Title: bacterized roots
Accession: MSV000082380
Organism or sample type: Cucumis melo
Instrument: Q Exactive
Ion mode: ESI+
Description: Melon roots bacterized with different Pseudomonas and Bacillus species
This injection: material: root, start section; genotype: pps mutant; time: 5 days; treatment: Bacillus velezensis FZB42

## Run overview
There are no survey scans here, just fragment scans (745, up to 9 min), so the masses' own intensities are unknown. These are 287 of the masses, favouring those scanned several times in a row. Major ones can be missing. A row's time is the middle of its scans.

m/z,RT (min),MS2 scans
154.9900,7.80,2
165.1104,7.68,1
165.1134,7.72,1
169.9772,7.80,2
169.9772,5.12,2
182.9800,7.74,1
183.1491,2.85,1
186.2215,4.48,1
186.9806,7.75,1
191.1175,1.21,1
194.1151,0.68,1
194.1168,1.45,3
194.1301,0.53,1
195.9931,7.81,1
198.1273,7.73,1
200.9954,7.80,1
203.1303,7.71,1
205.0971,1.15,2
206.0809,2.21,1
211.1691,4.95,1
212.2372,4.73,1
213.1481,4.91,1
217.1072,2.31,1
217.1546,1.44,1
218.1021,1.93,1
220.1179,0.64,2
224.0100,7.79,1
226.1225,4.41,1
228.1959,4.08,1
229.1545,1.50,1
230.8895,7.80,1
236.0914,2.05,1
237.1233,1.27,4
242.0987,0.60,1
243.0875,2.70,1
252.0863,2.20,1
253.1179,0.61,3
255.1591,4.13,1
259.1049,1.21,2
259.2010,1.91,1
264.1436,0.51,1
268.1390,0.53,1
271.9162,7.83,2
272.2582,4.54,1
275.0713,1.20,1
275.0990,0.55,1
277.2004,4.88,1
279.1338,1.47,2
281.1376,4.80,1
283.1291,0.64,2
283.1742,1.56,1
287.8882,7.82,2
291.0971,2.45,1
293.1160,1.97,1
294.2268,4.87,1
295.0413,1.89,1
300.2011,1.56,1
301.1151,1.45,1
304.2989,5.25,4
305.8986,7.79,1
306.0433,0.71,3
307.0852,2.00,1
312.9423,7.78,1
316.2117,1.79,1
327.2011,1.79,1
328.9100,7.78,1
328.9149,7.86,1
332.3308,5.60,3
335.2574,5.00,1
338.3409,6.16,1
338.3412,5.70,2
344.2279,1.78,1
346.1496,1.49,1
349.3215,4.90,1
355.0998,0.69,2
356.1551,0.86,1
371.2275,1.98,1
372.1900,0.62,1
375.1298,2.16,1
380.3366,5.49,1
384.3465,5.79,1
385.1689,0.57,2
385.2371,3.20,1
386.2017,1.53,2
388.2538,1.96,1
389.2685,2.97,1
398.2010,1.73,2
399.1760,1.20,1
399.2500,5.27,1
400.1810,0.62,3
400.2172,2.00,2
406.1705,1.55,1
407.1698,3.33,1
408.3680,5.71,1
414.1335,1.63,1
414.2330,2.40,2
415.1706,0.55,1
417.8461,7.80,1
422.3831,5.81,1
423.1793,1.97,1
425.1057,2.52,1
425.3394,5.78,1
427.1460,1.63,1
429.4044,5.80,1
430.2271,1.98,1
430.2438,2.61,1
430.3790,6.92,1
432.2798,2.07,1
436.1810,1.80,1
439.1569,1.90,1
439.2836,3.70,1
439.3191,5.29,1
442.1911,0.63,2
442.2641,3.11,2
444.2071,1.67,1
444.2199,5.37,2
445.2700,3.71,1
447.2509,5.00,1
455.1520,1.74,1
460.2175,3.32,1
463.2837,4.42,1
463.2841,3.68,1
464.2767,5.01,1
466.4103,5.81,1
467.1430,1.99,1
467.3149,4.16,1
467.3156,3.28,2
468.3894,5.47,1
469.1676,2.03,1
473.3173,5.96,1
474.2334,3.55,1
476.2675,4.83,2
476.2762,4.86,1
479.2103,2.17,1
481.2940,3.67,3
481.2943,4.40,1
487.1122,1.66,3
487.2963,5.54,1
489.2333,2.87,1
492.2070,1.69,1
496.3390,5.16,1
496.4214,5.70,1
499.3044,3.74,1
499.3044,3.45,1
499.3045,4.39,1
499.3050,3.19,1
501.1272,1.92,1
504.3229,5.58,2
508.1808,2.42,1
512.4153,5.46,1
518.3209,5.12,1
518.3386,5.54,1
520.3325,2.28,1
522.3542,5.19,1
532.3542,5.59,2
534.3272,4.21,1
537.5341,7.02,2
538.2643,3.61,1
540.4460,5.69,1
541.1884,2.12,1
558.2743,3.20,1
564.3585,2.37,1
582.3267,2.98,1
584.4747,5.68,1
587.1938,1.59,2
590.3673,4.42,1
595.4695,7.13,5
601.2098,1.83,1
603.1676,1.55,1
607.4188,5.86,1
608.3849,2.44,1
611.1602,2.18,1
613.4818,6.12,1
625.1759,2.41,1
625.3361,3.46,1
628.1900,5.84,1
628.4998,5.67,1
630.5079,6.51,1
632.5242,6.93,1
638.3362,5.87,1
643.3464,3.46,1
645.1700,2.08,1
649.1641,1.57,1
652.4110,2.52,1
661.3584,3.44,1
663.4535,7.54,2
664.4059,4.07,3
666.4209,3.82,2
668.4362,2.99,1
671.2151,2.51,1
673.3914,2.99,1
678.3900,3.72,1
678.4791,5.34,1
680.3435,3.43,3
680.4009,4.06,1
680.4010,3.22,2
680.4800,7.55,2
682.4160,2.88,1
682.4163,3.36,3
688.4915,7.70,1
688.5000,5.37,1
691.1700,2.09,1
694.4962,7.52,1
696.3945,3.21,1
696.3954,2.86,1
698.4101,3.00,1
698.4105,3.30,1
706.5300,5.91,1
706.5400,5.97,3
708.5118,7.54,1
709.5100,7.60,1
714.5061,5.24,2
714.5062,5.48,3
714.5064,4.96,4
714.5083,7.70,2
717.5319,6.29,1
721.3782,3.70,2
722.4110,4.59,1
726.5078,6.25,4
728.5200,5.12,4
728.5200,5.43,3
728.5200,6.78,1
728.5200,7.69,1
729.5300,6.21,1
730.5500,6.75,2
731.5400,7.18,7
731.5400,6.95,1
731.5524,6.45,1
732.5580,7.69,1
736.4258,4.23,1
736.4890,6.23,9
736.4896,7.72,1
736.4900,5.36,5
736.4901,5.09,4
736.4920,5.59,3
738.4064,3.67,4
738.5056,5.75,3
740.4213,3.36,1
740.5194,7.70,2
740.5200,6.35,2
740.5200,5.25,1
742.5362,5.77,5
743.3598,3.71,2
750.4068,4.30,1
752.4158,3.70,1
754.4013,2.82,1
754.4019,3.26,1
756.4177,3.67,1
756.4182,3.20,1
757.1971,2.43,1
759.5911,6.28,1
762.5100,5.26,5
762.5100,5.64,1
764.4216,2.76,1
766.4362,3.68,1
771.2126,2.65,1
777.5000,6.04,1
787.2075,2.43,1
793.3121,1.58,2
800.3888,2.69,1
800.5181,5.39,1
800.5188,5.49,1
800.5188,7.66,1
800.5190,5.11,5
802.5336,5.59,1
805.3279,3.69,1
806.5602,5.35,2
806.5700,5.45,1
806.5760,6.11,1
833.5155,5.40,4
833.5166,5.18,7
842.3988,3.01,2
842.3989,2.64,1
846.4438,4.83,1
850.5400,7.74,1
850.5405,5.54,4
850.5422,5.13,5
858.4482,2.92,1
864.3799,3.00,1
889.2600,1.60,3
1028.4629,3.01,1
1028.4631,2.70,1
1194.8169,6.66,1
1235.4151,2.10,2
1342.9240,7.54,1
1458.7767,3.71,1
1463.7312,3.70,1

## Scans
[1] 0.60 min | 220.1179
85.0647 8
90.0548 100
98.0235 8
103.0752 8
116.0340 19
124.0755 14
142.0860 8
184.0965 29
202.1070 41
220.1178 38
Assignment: C9H17NO5, seen as [M+H]+. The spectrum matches pantothenic acid, N(CCC(=O)O)C(=O)C(O)C(C)(C)CO (MSI level 2). No standard was run, so an isomer is possible. Class: Organooxygen compounds.

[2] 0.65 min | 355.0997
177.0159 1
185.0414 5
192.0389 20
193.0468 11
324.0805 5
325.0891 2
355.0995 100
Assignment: Losses from the precursor: CH2O to 325.0891, C6H10O5 to 193.0468. Assigned product ions: 325.0891 C13H18NaO8+, 193.0468 C8H10NaO4+, 185.0414 C6H10NaO5+. [M+Na]+ of C14H20O9; a weak lead is Leonuriside A, COc1cc(O)cc(OC)c1OC1OC(CO)C(O)C(O)C1O or something close to it. Class: Organooxygen compounds.
Structure candidates for C14H20O9 [M+Na]+, most likely first: Leonuriside A, COc1cc(O)cc(OC)c1OC1OC(CO)C(O)C(O)C1O, p=0.32; Koaburaside, COc1cc(OC2OC(CO)C(O)C(O)C2O)cc(OC)c1O, p=0.16; not listed, p=0.52

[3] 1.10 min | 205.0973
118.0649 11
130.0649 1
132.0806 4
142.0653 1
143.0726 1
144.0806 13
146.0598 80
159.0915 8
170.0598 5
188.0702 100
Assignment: Neutral losses: H3N (ammonia) to 188.0702, CH2O2 (formic acid (or H2O + CO)) to 159.0915. Diagnostic: 159.0915 tryptophan immonium. Neutral formula C11H12N2O2 ([M+H]+); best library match Tryptophan, SMILES NC(Cc1c[nH]c2ccccc12)C(=O)O. The isomer O=C(O)CNCc1c[nH]c2ccccc12 fits about as well. Class: Organoheterocyclic compounds > Indoles and derivatives.

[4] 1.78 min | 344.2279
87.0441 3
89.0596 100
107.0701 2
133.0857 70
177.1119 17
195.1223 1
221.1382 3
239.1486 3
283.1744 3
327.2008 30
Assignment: Fragment formulas: 327.2008 C14H31O8+, 177.1119 C8H17O4+, 133.0857 C6H13O3+, 89.0596 C4H9O2+. heptaethylene glycol, OCCOCCOCCOCCOCCOCCOCCO; C14H30O8, [M+NH4]+. No standard was run. Class: Organooxygen compounds.
Structure candidates for C14H30O8 [M+NH4]+, most likely first: heptaethylene glycol, OCCOCCOCCOCCOCCOCCOCCO, p=0.96; not listed, p=0.04

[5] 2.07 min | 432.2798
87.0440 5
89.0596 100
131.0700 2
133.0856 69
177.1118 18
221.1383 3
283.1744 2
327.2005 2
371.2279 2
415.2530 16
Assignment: Losses from the precursor: NH3 to 415.2530. Fragments: 177.1118 C8H17O4+, 133.0856 C6H13O3+, 89.0596 C4H9O2+. Likely Nonaethylene glycol, OCCOCCOCCOCCOCCOCCOCCOCCOCCO (C18H38O10, [M+NH4]+). Class: Organooxygen compounds.
Structure candidates for C18H38O10 [M+NH4]+, most likely first: Nonaethylene glycol, OCCOCCOCCOCCOCCOCCOCCOCCOCCO, p=0.88; not listed, p=0.12

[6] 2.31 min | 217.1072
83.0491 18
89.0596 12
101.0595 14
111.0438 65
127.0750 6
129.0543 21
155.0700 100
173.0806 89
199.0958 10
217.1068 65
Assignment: Losses from the precursor: H2O to 199.0958. Fragments: 173.0806 C8H13O4+, 155.0700 C8H11O3+, 129.0543 C6H9O3+, 111.0438 C6H7O2+, 101.0595 C5H9O2+, 83.0491 C5H7O+. [M+H]+ of C10H16O5; best candidate, uncertain: Lactone G (AA-DEG), O=C1CCCCC(=O)OCCOCCO1.
Structure candidates for C10H16O5 [M+H]+, most likely first: Lactone G (AA-DEG), O=C1CCCCC(=O)OCCOCCO1, p=0.62; not listed, p=0.38

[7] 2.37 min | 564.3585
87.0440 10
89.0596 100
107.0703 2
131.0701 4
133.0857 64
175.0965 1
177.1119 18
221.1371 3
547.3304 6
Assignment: [M+NH4]+ of dodecaethylene glycol (C24H50O13); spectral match. C(COCCOCCOCCOCCOCCOCCOCCO)OCCOCCOCCOCCO A positional isomer or stereoisomer could give the same spectrum. Class: Organic oxygen compounds > Organooxygen compounds.

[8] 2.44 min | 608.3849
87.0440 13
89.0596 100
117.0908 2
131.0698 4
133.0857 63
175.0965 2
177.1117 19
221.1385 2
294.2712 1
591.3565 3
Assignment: Assigned product ions: 221.1385 C10H21O5+, 177.1117 C8H17O4+, 133.0857 C6H13O3+, 117.0908 C6H13O2+, 89.0596 C4H9O2+, 87.0440 C4H7O2+. Tentative: HO-PEG13-OH (C26H54O14, [M+NH4]+), C(COCCOCCOCCO)OCCOCCOCCOCCOCCOCCOCCOCCOCCO, or a close isomer.

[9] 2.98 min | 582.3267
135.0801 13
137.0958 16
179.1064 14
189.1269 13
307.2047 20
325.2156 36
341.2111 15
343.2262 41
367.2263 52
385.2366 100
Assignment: Assigned product ions: 385.2366 C24H33O4+, 343.2262 C22H31O3+, 325.2156 C22H29O2+. [M+NH4]+ of C30H44O10; a weak lead is CC(=O)C1C(O)CC2(C)C3CC=C4C(CC(OC5OC(CO)C(O)C(O)C5O)C(=O)C4(C)C)C3(C)C(=O)CC12C or something close to it. Class: Steroids and steroid derivatives.
Structure candidates for C30H44O10 [M+NH4]+, most likely first: CC(=O)C1C(O)CC2(C)C3CC=C4C(CC(OC5OC(CO)C(O)C(O)C5O)C(=O)C4(C)C)C3(C)C(=O)CC12C, p=0.39; not listed, p=0.61

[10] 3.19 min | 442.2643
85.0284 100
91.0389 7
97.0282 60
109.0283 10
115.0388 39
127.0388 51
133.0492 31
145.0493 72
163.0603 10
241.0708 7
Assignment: Peaks explained: 145.0493 C6H9O4+, 133.0492 C5H9O4+, 127.0388 C6H7O3+, 115.0388 C5H7O3+, 97.0282 C5H5O2+, 85.0284 C4H5O2+. C19H36O10, seen as [M+NH4]+. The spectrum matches 2-octoxy-6-[[(2S,3R,4S,5R)-3,4,5-trihydroxyoxan-2-yl]oxymethyl]oxane-3,4,5-triol, CCCCCCCCOC1OC(COC2OCC(O)C(O)C2O)C(O)C(O)C1O (MSI level 2). No standard was run, so an isomer is possible. Class: Fatty Acyls.

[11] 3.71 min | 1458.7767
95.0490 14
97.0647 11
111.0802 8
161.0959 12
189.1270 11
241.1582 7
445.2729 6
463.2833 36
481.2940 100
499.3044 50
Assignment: [2M+NH4]+ of C38H56O13; a weak lead is Cucurbitacin B 2-O-beta-D-glucoside, CC(=O)OC(C)(C)C=CC(=O)C(C)(O)C1C(O)CC2(C)C3CC=C4C(CC(OC5OC(CO)C(O)C(O)C5O)C(=O)C4(C)C)C3(C)C(=O)CC12C or something close to it. Class: Steroids and steroid derivatives. Another ion of the same compound would help confirm this.

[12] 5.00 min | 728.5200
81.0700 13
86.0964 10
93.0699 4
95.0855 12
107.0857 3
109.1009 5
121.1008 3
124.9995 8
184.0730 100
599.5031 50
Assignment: Fragment formulas: 599.5031 C39H67O4+, 184.0730 C5H15NO4P+, 95.0855 C7H11+, 81.0700 C6H9+. [M+H]+ of PC 32:3, C40H74NO8P (rule-based lipid annotation).

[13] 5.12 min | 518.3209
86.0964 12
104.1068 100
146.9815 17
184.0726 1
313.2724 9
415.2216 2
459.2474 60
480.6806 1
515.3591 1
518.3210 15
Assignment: Peaks explained: 459.2474 C21H41NaO7P+, 146.9815 C2H5NaO4P+, 104.1068 C5H14NO+. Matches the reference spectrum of LPC 16:0: C24H50NO7P, ion [M+Na]+. Class: lysophosphatidylcholine.

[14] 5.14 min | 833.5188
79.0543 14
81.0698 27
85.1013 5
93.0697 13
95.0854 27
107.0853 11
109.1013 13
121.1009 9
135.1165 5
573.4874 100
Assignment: Fragment formulas: 573.4874 C37H65O4+, 109.1013 C8H13+, 95.0854 C7H11+, 93.0697 C7H9+, 81.0698 C6H9+, 79.0543 C6H7+. Tentatively the lipid PI 34:3 (C43H77O13P, [M+H]+).

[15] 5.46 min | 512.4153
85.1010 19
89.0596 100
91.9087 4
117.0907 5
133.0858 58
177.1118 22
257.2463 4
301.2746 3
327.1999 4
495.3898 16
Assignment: Losses from the precursor: NH3 to 495.3898. Fragments: 177.1118 C8H17O4+, 133.0858 C6H13O3+, 89.0596 C4H9O2+, 85.1010 C6H13+. [M+NH4]+ of C26H54O8; a weak lead is Dodecylheptaglycol, CCCCCCCCCCCCOCCOCCOCCOCCOCCOCCOCCO or something close to it. Class: Organooxygen compounds.

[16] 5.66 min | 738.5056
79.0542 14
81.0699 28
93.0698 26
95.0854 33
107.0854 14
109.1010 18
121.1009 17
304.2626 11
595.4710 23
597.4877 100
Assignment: Assigned product ions: 597.4877 C39H65O4+, 95.0854 C7H11+, 93.0698 C7H9+, 81.0699 C6H9+. Lipid: PE 36:5 (C41H72NO8P, [M+H]+). Only the total of carbons and double bonds is known.

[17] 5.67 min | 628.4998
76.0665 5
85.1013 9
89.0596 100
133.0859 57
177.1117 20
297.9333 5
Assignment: [M+NH4]+ of C32H66O10; a weak lead is CCCCCCCCCCCCCCOCCOCCOCCOCCOCCOCCOCCOCCOCCO or something close to it. Class: Organooxygen compounds.

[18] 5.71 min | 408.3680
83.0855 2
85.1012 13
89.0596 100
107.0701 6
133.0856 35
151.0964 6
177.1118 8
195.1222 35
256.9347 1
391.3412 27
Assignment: Losses from the precursor: NH3 to 391.3412. Fragment formulas: 391.3412 C22H47O5+, 195.1222 C8H19O5+, 85.1012 C6H13+. [M+NH4]+ of C22H46O5; a weak lead is 2-[2-[2-(2-tetradecoxyethoxy)ethoxy]ethoxy]ethanol, CCCCCCCCCCCCCCOCCOCCOCCOCCO or something close to it. Class: Organooxygen compounds.

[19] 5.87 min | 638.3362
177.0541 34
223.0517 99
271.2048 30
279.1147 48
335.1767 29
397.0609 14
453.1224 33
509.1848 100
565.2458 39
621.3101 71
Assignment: Losses from the precursor: NH3 to 621.3101. Assigned ions: 621.3101 C33H51O7P2+, 509.1848 C25H35O7P2+, 223.0517 C11H12O3P+. [M+NH4]+ of C33H50O7P2; best candidate, uncertain: CC(C)(C)c1ccc(OP2OCC3(CO2)COP(=O)(Oc2ccc(C(C)(C)C)cc2C(C)(C)C)OC3)c(C(C)(C)C)c1.
Structure candidates for C33H50O7P2 [M+NH4]+, most likely first: CC(C)(C)c1ccc(OP2OCC3(CO2)COP(=O)(Oc2ccc(C(C)(C)C)cc2C(C)(C)C)OC3)c(C(C)(C)C)c1, p=0.53; not listed, p=0.47

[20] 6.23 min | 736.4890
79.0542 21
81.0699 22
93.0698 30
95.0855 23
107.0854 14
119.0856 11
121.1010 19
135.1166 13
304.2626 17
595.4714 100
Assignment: PE 36:6, C41H70NO8P, [M+H]+; phosphatidylethanolamine by its class-specific fragments.

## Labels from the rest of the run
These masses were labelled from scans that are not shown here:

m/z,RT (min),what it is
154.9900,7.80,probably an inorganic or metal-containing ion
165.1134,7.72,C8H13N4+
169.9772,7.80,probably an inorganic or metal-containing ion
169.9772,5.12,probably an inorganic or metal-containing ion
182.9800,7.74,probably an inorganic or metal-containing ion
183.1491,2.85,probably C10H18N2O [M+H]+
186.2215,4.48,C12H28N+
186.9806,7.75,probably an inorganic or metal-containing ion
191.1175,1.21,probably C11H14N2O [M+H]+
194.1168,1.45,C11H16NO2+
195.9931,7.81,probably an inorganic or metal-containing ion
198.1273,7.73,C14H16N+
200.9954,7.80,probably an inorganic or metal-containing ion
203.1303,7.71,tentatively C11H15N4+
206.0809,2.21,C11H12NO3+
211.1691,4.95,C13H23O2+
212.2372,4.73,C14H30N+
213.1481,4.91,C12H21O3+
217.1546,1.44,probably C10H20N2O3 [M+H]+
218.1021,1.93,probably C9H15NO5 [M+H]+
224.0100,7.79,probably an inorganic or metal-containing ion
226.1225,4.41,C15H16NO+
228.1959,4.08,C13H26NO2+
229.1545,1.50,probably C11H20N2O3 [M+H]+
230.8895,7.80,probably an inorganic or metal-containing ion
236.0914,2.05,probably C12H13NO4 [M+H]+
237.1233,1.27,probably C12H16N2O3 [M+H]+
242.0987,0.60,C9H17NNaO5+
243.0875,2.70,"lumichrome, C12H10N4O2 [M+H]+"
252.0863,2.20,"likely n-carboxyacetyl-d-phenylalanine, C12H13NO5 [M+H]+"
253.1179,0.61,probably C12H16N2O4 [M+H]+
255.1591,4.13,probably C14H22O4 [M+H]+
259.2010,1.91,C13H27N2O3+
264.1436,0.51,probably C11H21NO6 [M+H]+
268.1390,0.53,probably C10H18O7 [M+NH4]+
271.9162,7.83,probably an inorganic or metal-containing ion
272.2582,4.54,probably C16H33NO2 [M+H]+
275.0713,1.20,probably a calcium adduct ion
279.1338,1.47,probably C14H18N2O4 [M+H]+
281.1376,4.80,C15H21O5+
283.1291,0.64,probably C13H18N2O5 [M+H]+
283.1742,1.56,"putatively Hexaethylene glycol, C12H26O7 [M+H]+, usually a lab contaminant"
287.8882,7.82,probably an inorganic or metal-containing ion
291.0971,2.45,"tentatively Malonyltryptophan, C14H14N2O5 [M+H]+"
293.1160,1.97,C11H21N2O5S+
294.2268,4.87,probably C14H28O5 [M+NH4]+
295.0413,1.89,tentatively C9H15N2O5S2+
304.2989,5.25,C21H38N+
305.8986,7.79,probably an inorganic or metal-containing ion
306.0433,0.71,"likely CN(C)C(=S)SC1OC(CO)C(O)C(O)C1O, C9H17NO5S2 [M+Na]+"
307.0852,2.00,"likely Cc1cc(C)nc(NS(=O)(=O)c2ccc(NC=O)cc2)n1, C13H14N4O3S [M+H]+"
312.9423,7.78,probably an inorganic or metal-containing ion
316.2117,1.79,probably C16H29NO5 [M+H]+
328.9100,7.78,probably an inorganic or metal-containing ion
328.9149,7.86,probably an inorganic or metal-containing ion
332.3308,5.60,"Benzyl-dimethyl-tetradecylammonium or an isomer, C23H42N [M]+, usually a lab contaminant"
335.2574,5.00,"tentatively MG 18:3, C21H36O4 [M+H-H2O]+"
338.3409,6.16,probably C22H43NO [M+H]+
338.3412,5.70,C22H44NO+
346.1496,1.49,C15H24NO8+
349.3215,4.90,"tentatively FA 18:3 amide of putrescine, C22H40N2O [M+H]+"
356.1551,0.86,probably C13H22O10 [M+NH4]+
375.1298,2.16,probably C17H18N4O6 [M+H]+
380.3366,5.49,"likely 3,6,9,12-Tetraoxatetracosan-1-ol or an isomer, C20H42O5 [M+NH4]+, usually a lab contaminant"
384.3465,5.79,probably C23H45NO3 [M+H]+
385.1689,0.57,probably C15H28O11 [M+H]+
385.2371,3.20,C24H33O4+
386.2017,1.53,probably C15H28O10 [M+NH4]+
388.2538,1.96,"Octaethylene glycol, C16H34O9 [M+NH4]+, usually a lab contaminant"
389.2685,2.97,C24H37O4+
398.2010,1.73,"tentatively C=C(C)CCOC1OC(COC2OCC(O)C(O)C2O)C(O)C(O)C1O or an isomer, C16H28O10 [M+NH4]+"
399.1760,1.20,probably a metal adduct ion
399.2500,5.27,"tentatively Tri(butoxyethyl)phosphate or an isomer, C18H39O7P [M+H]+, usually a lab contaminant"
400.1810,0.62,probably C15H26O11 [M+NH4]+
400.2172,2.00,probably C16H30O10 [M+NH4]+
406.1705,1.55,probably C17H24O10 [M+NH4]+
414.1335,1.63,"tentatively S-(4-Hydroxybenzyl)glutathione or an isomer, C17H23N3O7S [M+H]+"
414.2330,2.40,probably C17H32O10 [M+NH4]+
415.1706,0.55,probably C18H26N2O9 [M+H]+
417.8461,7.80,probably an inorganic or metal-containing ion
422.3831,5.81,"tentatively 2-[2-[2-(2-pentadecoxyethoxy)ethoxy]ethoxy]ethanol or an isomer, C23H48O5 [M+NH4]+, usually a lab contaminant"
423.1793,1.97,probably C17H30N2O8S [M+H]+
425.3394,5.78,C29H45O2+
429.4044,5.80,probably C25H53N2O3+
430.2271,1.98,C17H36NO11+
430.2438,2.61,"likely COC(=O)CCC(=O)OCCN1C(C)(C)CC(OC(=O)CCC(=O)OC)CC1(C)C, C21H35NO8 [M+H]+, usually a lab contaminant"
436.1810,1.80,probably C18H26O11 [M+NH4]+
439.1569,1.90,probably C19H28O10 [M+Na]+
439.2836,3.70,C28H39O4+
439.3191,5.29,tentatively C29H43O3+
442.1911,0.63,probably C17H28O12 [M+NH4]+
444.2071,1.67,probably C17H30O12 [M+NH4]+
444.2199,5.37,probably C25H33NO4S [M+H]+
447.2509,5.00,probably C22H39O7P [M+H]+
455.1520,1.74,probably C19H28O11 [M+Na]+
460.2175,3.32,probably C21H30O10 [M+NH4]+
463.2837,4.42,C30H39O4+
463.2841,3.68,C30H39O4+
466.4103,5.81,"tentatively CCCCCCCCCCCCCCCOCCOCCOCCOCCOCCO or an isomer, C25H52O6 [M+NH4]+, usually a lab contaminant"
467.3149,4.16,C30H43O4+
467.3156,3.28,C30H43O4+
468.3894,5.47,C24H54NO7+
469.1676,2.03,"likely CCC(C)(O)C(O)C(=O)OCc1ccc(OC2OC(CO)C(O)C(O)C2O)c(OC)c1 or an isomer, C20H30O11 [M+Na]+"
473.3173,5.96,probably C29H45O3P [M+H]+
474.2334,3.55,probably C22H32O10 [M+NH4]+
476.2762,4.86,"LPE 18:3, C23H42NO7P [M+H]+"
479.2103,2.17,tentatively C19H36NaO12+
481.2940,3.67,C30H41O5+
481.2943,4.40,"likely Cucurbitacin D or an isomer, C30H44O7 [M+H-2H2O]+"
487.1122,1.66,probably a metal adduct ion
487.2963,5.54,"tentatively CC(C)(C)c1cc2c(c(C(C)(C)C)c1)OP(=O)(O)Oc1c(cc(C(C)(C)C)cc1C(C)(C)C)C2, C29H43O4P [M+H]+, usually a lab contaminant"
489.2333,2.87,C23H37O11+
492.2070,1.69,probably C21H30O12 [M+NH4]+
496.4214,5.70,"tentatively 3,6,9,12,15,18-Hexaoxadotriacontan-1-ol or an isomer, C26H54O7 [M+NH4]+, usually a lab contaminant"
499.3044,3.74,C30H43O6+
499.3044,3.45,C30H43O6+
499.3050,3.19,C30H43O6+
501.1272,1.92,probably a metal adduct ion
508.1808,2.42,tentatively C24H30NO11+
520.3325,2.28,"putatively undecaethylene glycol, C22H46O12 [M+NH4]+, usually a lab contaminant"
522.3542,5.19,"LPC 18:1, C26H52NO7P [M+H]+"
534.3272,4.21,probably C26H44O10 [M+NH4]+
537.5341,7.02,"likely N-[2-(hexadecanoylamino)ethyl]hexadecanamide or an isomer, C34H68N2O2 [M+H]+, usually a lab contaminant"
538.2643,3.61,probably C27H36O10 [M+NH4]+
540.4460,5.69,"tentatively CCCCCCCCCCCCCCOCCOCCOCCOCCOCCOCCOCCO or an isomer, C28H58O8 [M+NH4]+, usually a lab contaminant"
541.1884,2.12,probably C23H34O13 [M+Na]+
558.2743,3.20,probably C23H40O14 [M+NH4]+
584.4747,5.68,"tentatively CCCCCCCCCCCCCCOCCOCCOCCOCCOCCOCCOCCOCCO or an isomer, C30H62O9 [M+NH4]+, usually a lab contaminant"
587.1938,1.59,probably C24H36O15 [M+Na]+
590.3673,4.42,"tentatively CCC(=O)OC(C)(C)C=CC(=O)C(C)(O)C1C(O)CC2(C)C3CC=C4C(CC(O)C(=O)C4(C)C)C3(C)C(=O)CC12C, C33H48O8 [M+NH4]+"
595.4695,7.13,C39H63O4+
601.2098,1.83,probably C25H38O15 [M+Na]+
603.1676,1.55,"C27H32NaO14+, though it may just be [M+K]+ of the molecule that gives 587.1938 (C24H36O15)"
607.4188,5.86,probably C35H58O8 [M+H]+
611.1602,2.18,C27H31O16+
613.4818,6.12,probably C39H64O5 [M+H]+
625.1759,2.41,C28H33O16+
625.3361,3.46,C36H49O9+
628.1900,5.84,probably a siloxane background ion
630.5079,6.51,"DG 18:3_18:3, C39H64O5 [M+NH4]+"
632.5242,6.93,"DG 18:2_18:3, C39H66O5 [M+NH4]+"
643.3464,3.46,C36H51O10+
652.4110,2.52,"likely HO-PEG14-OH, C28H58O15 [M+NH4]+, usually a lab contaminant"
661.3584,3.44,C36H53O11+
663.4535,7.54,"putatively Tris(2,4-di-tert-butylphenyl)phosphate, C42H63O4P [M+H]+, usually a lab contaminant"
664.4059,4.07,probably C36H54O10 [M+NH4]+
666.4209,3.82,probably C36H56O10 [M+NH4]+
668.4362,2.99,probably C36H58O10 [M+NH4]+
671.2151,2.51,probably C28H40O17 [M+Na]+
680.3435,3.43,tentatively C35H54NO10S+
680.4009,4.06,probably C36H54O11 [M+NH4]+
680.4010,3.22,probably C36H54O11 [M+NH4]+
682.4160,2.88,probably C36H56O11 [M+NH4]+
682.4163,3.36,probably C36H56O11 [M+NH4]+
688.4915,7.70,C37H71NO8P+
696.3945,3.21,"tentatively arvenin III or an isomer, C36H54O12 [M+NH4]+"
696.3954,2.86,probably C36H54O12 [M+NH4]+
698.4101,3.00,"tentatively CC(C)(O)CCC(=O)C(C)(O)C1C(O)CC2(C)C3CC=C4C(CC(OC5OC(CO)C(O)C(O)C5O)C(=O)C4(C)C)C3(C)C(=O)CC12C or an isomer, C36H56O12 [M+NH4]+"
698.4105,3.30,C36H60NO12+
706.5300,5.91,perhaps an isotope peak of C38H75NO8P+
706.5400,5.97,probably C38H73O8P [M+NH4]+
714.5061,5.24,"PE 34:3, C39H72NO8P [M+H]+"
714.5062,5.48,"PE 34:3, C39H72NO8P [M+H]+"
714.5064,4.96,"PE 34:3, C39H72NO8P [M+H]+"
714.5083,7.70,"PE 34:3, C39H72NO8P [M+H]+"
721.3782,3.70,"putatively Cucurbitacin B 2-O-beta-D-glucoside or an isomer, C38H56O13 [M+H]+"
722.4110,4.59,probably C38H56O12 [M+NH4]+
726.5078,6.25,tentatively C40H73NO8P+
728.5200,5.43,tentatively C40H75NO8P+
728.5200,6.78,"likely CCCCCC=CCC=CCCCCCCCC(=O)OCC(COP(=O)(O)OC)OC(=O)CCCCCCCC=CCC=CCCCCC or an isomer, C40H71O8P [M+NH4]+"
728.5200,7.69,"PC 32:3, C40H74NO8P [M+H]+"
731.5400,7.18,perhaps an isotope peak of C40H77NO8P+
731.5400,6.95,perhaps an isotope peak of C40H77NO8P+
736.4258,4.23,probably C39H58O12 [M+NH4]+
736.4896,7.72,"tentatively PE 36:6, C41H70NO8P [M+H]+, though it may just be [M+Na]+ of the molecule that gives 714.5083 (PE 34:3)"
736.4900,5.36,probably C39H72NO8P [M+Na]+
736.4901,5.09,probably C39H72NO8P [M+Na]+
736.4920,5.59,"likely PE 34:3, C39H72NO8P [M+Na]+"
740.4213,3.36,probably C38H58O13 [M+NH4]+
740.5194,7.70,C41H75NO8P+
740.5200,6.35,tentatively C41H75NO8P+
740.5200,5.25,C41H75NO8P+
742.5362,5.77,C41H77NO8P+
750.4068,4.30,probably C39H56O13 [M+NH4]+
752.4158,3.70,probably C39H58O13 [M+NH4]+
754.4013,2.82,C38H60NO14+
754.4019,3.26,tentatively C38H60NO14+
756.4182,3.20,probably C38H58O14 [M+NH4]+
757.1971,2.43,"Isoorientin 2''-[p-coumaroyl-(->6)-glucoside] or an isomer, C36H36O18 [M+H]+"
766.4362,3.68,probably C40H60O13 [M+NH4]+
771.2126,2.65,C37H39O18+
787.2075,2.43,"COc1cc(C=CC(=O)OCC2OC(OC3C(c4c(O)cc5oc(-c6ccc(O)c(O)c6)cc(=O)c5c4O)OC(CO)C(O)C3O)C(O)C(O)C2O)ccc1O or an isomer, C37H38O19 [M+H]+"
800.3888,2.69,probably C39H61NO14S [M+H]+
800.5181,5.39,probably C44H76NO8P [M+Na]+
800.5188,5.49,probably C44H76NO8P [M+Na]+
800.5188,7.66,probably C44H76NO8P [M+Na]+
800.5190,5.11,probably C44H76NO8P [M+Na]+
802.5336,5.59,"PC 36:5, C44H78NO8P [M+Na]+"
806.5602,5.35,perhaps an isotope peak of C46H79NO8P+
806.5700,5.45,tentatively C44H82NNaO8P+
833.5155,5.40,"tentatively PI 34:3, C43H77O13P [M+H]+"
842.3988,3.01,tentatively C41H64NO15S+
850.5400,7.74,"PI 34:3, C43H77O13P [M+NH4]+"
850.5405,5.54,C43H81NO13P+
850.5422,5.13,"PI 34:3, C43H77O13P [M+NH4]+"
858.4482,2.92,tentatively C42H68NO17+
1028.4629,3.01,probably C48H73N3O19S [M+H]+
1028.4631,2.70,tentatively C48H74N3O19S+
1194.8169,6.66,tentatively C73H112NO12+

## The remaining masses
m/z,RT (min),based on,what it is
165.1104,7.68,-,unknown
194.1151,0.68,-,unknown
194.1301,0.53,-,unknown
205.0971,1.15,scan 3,"putatively Tryptophan or an isomer, C11H12N2O2 [M+H]+"
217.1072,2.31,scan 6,"tentatively Lactone G (AA-DEG), C10H16O5 [M+H]+, usually a lab contaminant"
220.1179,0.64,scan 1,"putatively pantothenic acid, C9H17NO5 [M+H]+"
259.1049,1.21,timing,probably [M+Na]+ of the molecule that gives 237.1233 (C12H16N2O3)
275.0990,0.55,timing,probably [M+Na]+ of the molecule that gives 253.1179 (C12H16N2O4)
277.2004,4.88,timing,probably [M+H]+ of the molecule that gives 294.2268 (C14H28O5)
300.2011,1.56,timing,"probably [M+NH4]+ of the molecule that gives 283.1742 (putatively Hexaethylene glycol), usually a lab contaminant"
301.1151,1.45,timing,probably [M+Na]+ of the molecule that gives 279.1338 (C14H18N2O4)
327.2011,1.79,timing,"probably [M+H]+ of the molecule that gives 344.2279 (heptaethylene glycol), usually a lab contaminant"
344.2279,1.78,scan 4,"heptaethylene glycol, C14H30O8 [M+NH4]+, usually a lab contaminant"
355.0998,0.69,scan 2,"tentatively Leonuriside A or an isomer, C14H20O9 [M+Na]+"
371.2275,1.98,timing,"probably [M+H]+ of the molecule that gives 388.2538 (Octaethylene glycol), usually a lab contaminant"
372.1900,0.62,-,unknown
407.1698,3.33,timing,probably [M+H-2H2O]+ of the molecule that gives 460.2175 (C21H30O10)
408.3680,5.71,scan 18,"tentatively 2-[2-[2-(2-tetradecoxyethoxy)ethoxy]ethoxy]ethanol or an isomer, C22H46O5 [M+NH4]+, usually a lab contaminant"
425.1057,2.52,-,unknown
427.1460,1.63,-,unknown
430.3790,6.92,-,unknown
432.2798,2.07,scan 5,"likely Nonaethylene glycol, C18H38O10 [M+NH4]+, usually a lab contaminant"
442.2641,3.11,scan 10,"putatively 2-octoxy-6-[[(2S,3R,4S,5R)-3,4,5-trihydroxyoxan-2-yl]oxymethyl]oxane-3,4,5-triol or an isomer, C19H36O10 [M+NH4]+"
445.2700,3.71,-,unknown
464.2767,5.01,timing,probably [M+NH4]+ of the molecule that gives 447.2509 (C22H39O7P)
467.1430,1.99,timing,probably [M+2Na-H]+ of the molecule that gives 423.1793 (C17H30N2O8S)
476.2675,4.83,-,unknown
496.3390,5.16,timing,probably [M+H]+ of the molecule that gives 518.3209 (putatively LPC 16:0)
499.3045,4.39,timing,probably [M+H-H2O]+ of the molecule that gives 481.2943 (likely Cucurbitacin D or an isomer)
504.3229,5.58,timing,"probably [M+NH4]+ of the molecule that gives 487.2963 (C29H43O4P), usually a lab contaminant"
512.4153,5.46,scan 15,"tentatively Dodecylheptaglycol or an isomer, C26H54O8 [M+NH4]+, usually a lab contaminant"
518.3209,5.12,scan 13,"putatively LPC 16:0, C24H50NO7P [M+Na]+"
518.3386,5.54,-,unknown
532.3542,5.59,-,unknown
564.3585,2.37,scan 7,"putatively dodecaethylene glycol, C24H50O13 [M+NH4]+, usually a lab contaminant"
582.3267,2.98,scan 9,"tentatively CC(=O)C1C(O)CC2(C)C3CC=C4C(CC(OC5OC(CO)C(O)C(O)C5O)C(=O)C4(C)C)C3(C)C(=O)CC12C or an isomer, C30H44O10 [M+NH4]+"
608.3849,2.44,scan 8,"tentatively HO-PEG13-OH or an isomer, C26H54O14 [M+NH4]+, usually a lab contaminant"
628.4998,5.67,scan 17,"tentatively CCCCCCCCCCCCCCOCCOCCOCCOCCOCCOCCOCCOCCOCCO or an isomer, C32H66O10 [M+NH4]+, usually a lab contaminant"
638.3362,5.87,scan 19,"tentatively CC(C)(C)c1ccc(OP2OCC3(CO2)COP(=O)(Oc2ccc(C(C)(C)C)cc2C(C)(C)C)OC3)c(C(C)(C)C)c1, C33H50O7P2 [M+NH4]+, usually a lab contaminant"
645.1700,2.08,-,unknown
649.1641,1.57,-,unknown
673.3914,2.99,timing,probably [M+Na]+ of the molecule that gives 668.4362 (C36H58O10)
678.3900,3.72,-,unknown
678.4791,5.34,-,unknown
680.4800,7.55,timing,"probably [M+NH4]+ of the molecule that gives 663.4535 (putatively Tris(2,4-di-tert-butylphenyl)phosphate), usually a lab contaminant"
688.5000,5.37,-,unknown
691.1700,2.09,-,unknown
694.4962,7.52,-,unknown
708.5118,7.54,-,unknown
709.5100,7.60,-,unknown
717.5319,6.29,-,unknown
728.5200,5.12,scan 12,"PC 32:3, C40H74NO8P [M+H]+"
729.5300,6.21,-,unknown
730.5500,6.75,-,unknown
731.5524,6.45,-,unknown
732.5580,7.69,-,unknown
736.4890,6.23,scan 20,"PE 36:6, C41H70NO8P [M+H]+"
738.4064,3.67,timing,probably [M+NH4]+ of the molecule that gives 721.3782 (putatively Cucurbitacin B 2-O-beta-D-glucoside or an isomer)
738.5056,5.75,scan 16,"PE 36:5, C41H72NO8P [M+H]+"
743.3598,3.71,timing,probably [M+Na]+ of the molecule that gives 721.3782 (putatively Cucurbitacin B 2-O-beta-D-glucoside or an isomer)
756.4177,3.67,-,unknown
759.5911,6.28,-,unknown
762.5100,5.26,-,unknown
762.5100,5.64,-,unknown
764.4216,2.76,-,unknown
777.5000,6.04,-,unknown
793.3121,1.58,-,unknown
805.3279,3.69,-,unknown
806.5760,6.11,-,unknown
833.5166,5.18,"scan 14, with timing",probably [M+H]+ of the molecule that gives 850.5422 (PI 34:3)
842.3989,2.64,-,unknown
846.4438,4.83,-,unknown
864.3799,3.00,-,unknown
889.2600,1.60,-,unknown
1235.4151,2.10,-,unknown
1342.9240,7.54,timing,"probably [2M+NH4]+ of the molecule that gives 663.4535 (putatively Tris(2,4-di-tert-butylphenyl)phosphate), usually a lab contaminant"
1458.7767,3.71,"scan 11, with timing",probably [2M+NH4]+ of the molecule that gives 721.3782 (putatively Cucurbitacin B 2-O-beta-D-glucoside or an isomer)
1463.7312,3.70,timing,probably [2M+Na]+ of the molecule that gives 721.3782 (putatively Cucurbitacin B 2-O-beta-D-glucoside or an isomer)

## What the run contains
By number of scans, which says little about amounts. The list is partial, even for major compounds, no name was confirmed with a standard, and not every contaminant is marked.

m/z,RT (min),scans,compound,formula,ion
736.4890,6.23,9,PE 36:6,C41H70NO8P,[M+H]+
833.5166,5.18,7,PI 34:3,C43H77O13P,probably [M+H]+
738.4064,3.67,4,putatively Cucurbitacin B 2-O-beta-D-glucoside or an isomer,C38H56O13,probably [M+NH4]+
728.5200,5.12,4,PC 32:3,C40H74NO8P,[M+H]+
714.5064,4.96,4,PE 34:3,C39H72NO8P,[M+H]+
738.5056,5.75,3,PE 36:5,C41H72NO8P,[M+H]+
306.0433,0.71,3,likely CN(C)C(=S)SC1OC(CO)C(O)C(O)C1O,C9H17NO5S2,[M+Na]+
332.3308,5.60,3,"Benzyl-dimethyl-tetradecylammonium or an isomer, usually a lab contaminant",C23H42N,[M]+
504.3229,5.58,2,"tentatively CC(C)(C)c1cc2c(c(C(C)(C)C)c1)OP(=O)(O)Oc1c(cc(C(C)(C)C)cc1C(C)(C)C)C2, usually a lab contaminant",C29H43O4P,probably [M+NH4]+
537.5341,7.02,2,"likely N-[2-(hexadecanoylamino)ethyl]hexadecanamide or an isomer, usually a lab contaminant",C34H68N2O2,[M+H]+
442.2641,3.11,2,"putatively 2-octoxy-6-[[(2S,3R,4S,5R)-3,4,5-trihydroxyoxan-2-yl]oxymethyl]oxane-3,4,5-triol or an isomer",C19H36O10,[M+NH4]+
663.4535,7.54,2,"putatively Tris(2,4-di-tert-butylphenyl)phosphate, usually a lab contaminant",C42H63O4P,[M+H]+
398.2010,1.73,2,tentatively C=C(C)CCOC1OC(COC2OCC(O)C(O)C2O)C(O)C(O)C1O or an isomer,C16H28O10,[M+NH4]+
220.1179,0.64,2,putatively pantothenic acid,C9H17NO5,[M+H]+
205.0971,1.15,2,putatively Tryptophan or an isomer,C11H12N2O2,[M+H]+
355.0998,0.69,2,tentatively Leonuriside A or an isomer,C14H20O9,[M+Na]+
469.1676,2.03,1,likely CCC(C)(O)C(O)C(=O)OCc1ccc(OC2OC(CO)C(O)C(O)C2O)c(OC)c1 or an isomer,C20H30O11,[M+Na]+
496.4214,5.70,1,"tentatively 3,6,9,12,15,18-Hexaoxadotriacontan-1-ol or an isomer, usually a lab contaminant",C26H54O7,[M+NH4]+
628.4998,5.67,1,"tentatively CCCCCCCCCCCCCCOCCOCCOCCOCCOCCOCCOCCOCCOCCO or an isomer, usually a lab contaminant",C32H66O10,[M+NH4]+
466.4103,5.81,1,"tentatively CCCCCCCCCCCCCCCOCCOCCOCCOCCOCCO or an isomer, usually a lab contaminant",C25H52O6,[M+NH4]+
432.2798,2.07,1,"likely Nonaethylene glycol, usually a lab contaminant",C18H38O10,[M+NH4]+
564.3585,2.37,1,"putatively dodecaethylene glycol, usually a lab contaminant",C24H50O13,[M+NH4]+
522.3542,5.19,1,LPC 18:1,C26H52NO7P,[M+H]+
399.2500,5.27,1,"tentatively Tri(butoxyethyl)phosphate or an isomer, usually a lab contaminant",C18H39O7P,[M+H]+
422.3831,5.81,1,"tentatively 2-[2-[2-(2-pentadecoxyethoxy)ethoxy]ethoxy]ethanol or an isomer, usually a lab contaminant",C23H48O5,[M+NH4]+
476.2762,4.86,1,LPE 18:3,C23H42NO7P,[M+H]+
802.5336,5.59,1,PC 36:5,C44H78NO8P,[M+Na]+
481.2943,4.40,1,likely Cucurbitacin D or an isomer,C30H44O7,[M+H-2H2O]+
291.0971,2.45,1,tentatively Malonyltryptophan,C14H14N2O5,[M+H]+
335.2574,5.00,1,tentatively MG 18:3,C21H36O4,[M+H-H2O]+
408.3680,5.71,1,"tentatively 2-[2-[2-(2-tetradecoxyethoxy)ethoxy]ethoxy]ethanol or an isomer, usually a lab contaminant",C22H46O5,[M+NH4]+
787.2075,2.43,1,COc1cc(C=CC(=O)OCC2OC(OC3C(c4c(O)cc5oc(-c6ccc(O)c(O)c6)cc(=O)c5c4O)OC(CO)C(O)C3O)C(O)C(O)C2O)ccc1O or an isomer,C37H38O19,[M+H]+
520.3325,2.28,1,"putatively undecaethylene glycol, usually a lab contaminant",C22H46O12,[M+NH4]+
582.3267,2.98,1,tentatively CC(=O)C1C(O)CC2(C)C3CC=C4C(CC(OC5OC(CO)C(O)C(O)C5O)C(=O)C4(C)C)C3(C)C(=O)CC12C or an isomer,C30H44O10,[M+NH4]+
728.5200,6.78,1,likely CCCCCC=CCC=CCCCCCCCC(=O)OCC(COP(=O)(O)OC)OC(=O)CCCCCCCC=CCC=CCCCCC or an isomer,C40H71O8P,[M+NH4]+
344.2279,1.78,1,"heptaethylene glycol, usually a lab contaminant",C14H30O8,[M+NH4]+
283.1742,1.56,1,"putatively Hexaethylene glycol, usually a lab contaminant",C12H26O7,[M+H]+
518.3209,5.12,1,putatively LPC 16:0,C24H50NO7P,[M+Na]+
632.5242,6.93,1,DG 18:2_18:3,C39H66O5,[M+NH4]+
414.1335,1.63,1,tentatively S-(4-Hydroxybenzyl)glutathione or an isomer,C17H23N3O7S,[M+H]+
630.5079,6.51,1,DG 18:3_18:3,C39H64O5,[M+NH4]+
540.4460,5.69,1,"tentatively CCCCCCCCCCCCCCOCCOCCOCCOCCOCCOCCOCCO or an isomer, usually a lab contaminant",C28H58O8,[M+NH4]+
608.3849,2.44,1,"tentatively HO-PEG13-OH or an isomer, usually a lab contaminant",C26H54O14,[M+NH4]+
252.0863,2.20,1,likely n-carboxyacetyl-d-phenylalanine,C12H13NO5,[M+H]+
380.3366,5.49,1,"likely 3,6,9,12-Tetraoxatetracosan-1-ol or an isomer, usually a lab contaminant",C20H42O5,[M+NH4]+
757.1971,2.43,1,Isoorientin 2''-[p-coumaroyl-(->6)-glucoside] or an isomer,C36H36O18,[M+H]+
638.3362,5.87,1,"tentatively CC(C)(C)c1ccc(OP2OCC3(CO2)COP(=O)(Oc2ccc(C(C)(C)C)cc2C(C)(C)C)OC3)c(C(C)(C)C)c1, usually a lab contaminant",C33H50O7P2,[M+NH4]+
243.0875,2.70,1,lumichrome,C12H10N4O2,[M+H]+
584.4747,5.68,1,"tentatively CCCCCCCCCCCCCCOCCOCCOCCOCCOCCOCCOCCOCCO or an isomer, usually a lab contaminant",C30H62O9,[M+NH4]+
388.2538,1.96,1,"Octaethylene glycol, usually a lab contaminant",C16H34O9,[M+NH4]+
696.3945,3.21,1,tentatively arvenin III or an isomer,C36H54O12,[M+NH4]+
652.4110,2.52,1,"likely HO-PEG14-OH, usually a lab contaminant",C28H58O15,[M+NH4]+
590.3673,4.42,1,tentatively CCC(=O)OC(C)(C)C=CC(=O)C(C)(O)C1C(O)CC2(C)C3CC=C4C(CC(O)C(=O)C4(C)C)C3(C)C(=O)CC12C,C33H48O8,[M+NH4]+
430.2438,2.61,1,"likely COC(=O)CCC(=O)OCCN1C(C)(C)CC(OC(=O)CCC(=O)OC)CC1(C)C, usually a lab contaminant",C21H35NO8,[M+H]+
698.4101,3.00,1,tentatively CC(C)(O)CCC(=O)C(C)(O)C1C(O)CC2(C)C3CC=C4C(CC(OC5OC(CO)C(O)C(O)C5O)C(=O)C4(C)C)C3(C)C(=O)CC12C or an isomer,C36H56O12,[M+NH4]+
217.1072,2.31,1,"tentatively Lactone G (AA-DEG), usually a lab contaminant",C10H16O5,[M+H]+
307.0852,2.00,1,likely Cc1cc(C)nc(NS(=O)(=O)c2ccc(NC=O)cc2)n1,C13H14N4O3S,[M+H]+
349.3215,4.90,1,tentatively FA 18:3 amide of putrescine,C22H40N2O,[M+H]+
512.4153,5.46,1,"tentatively Dodecylheptaglycol or an isomer, usually a lab contaminant",C26H54O8,[M+NH4]+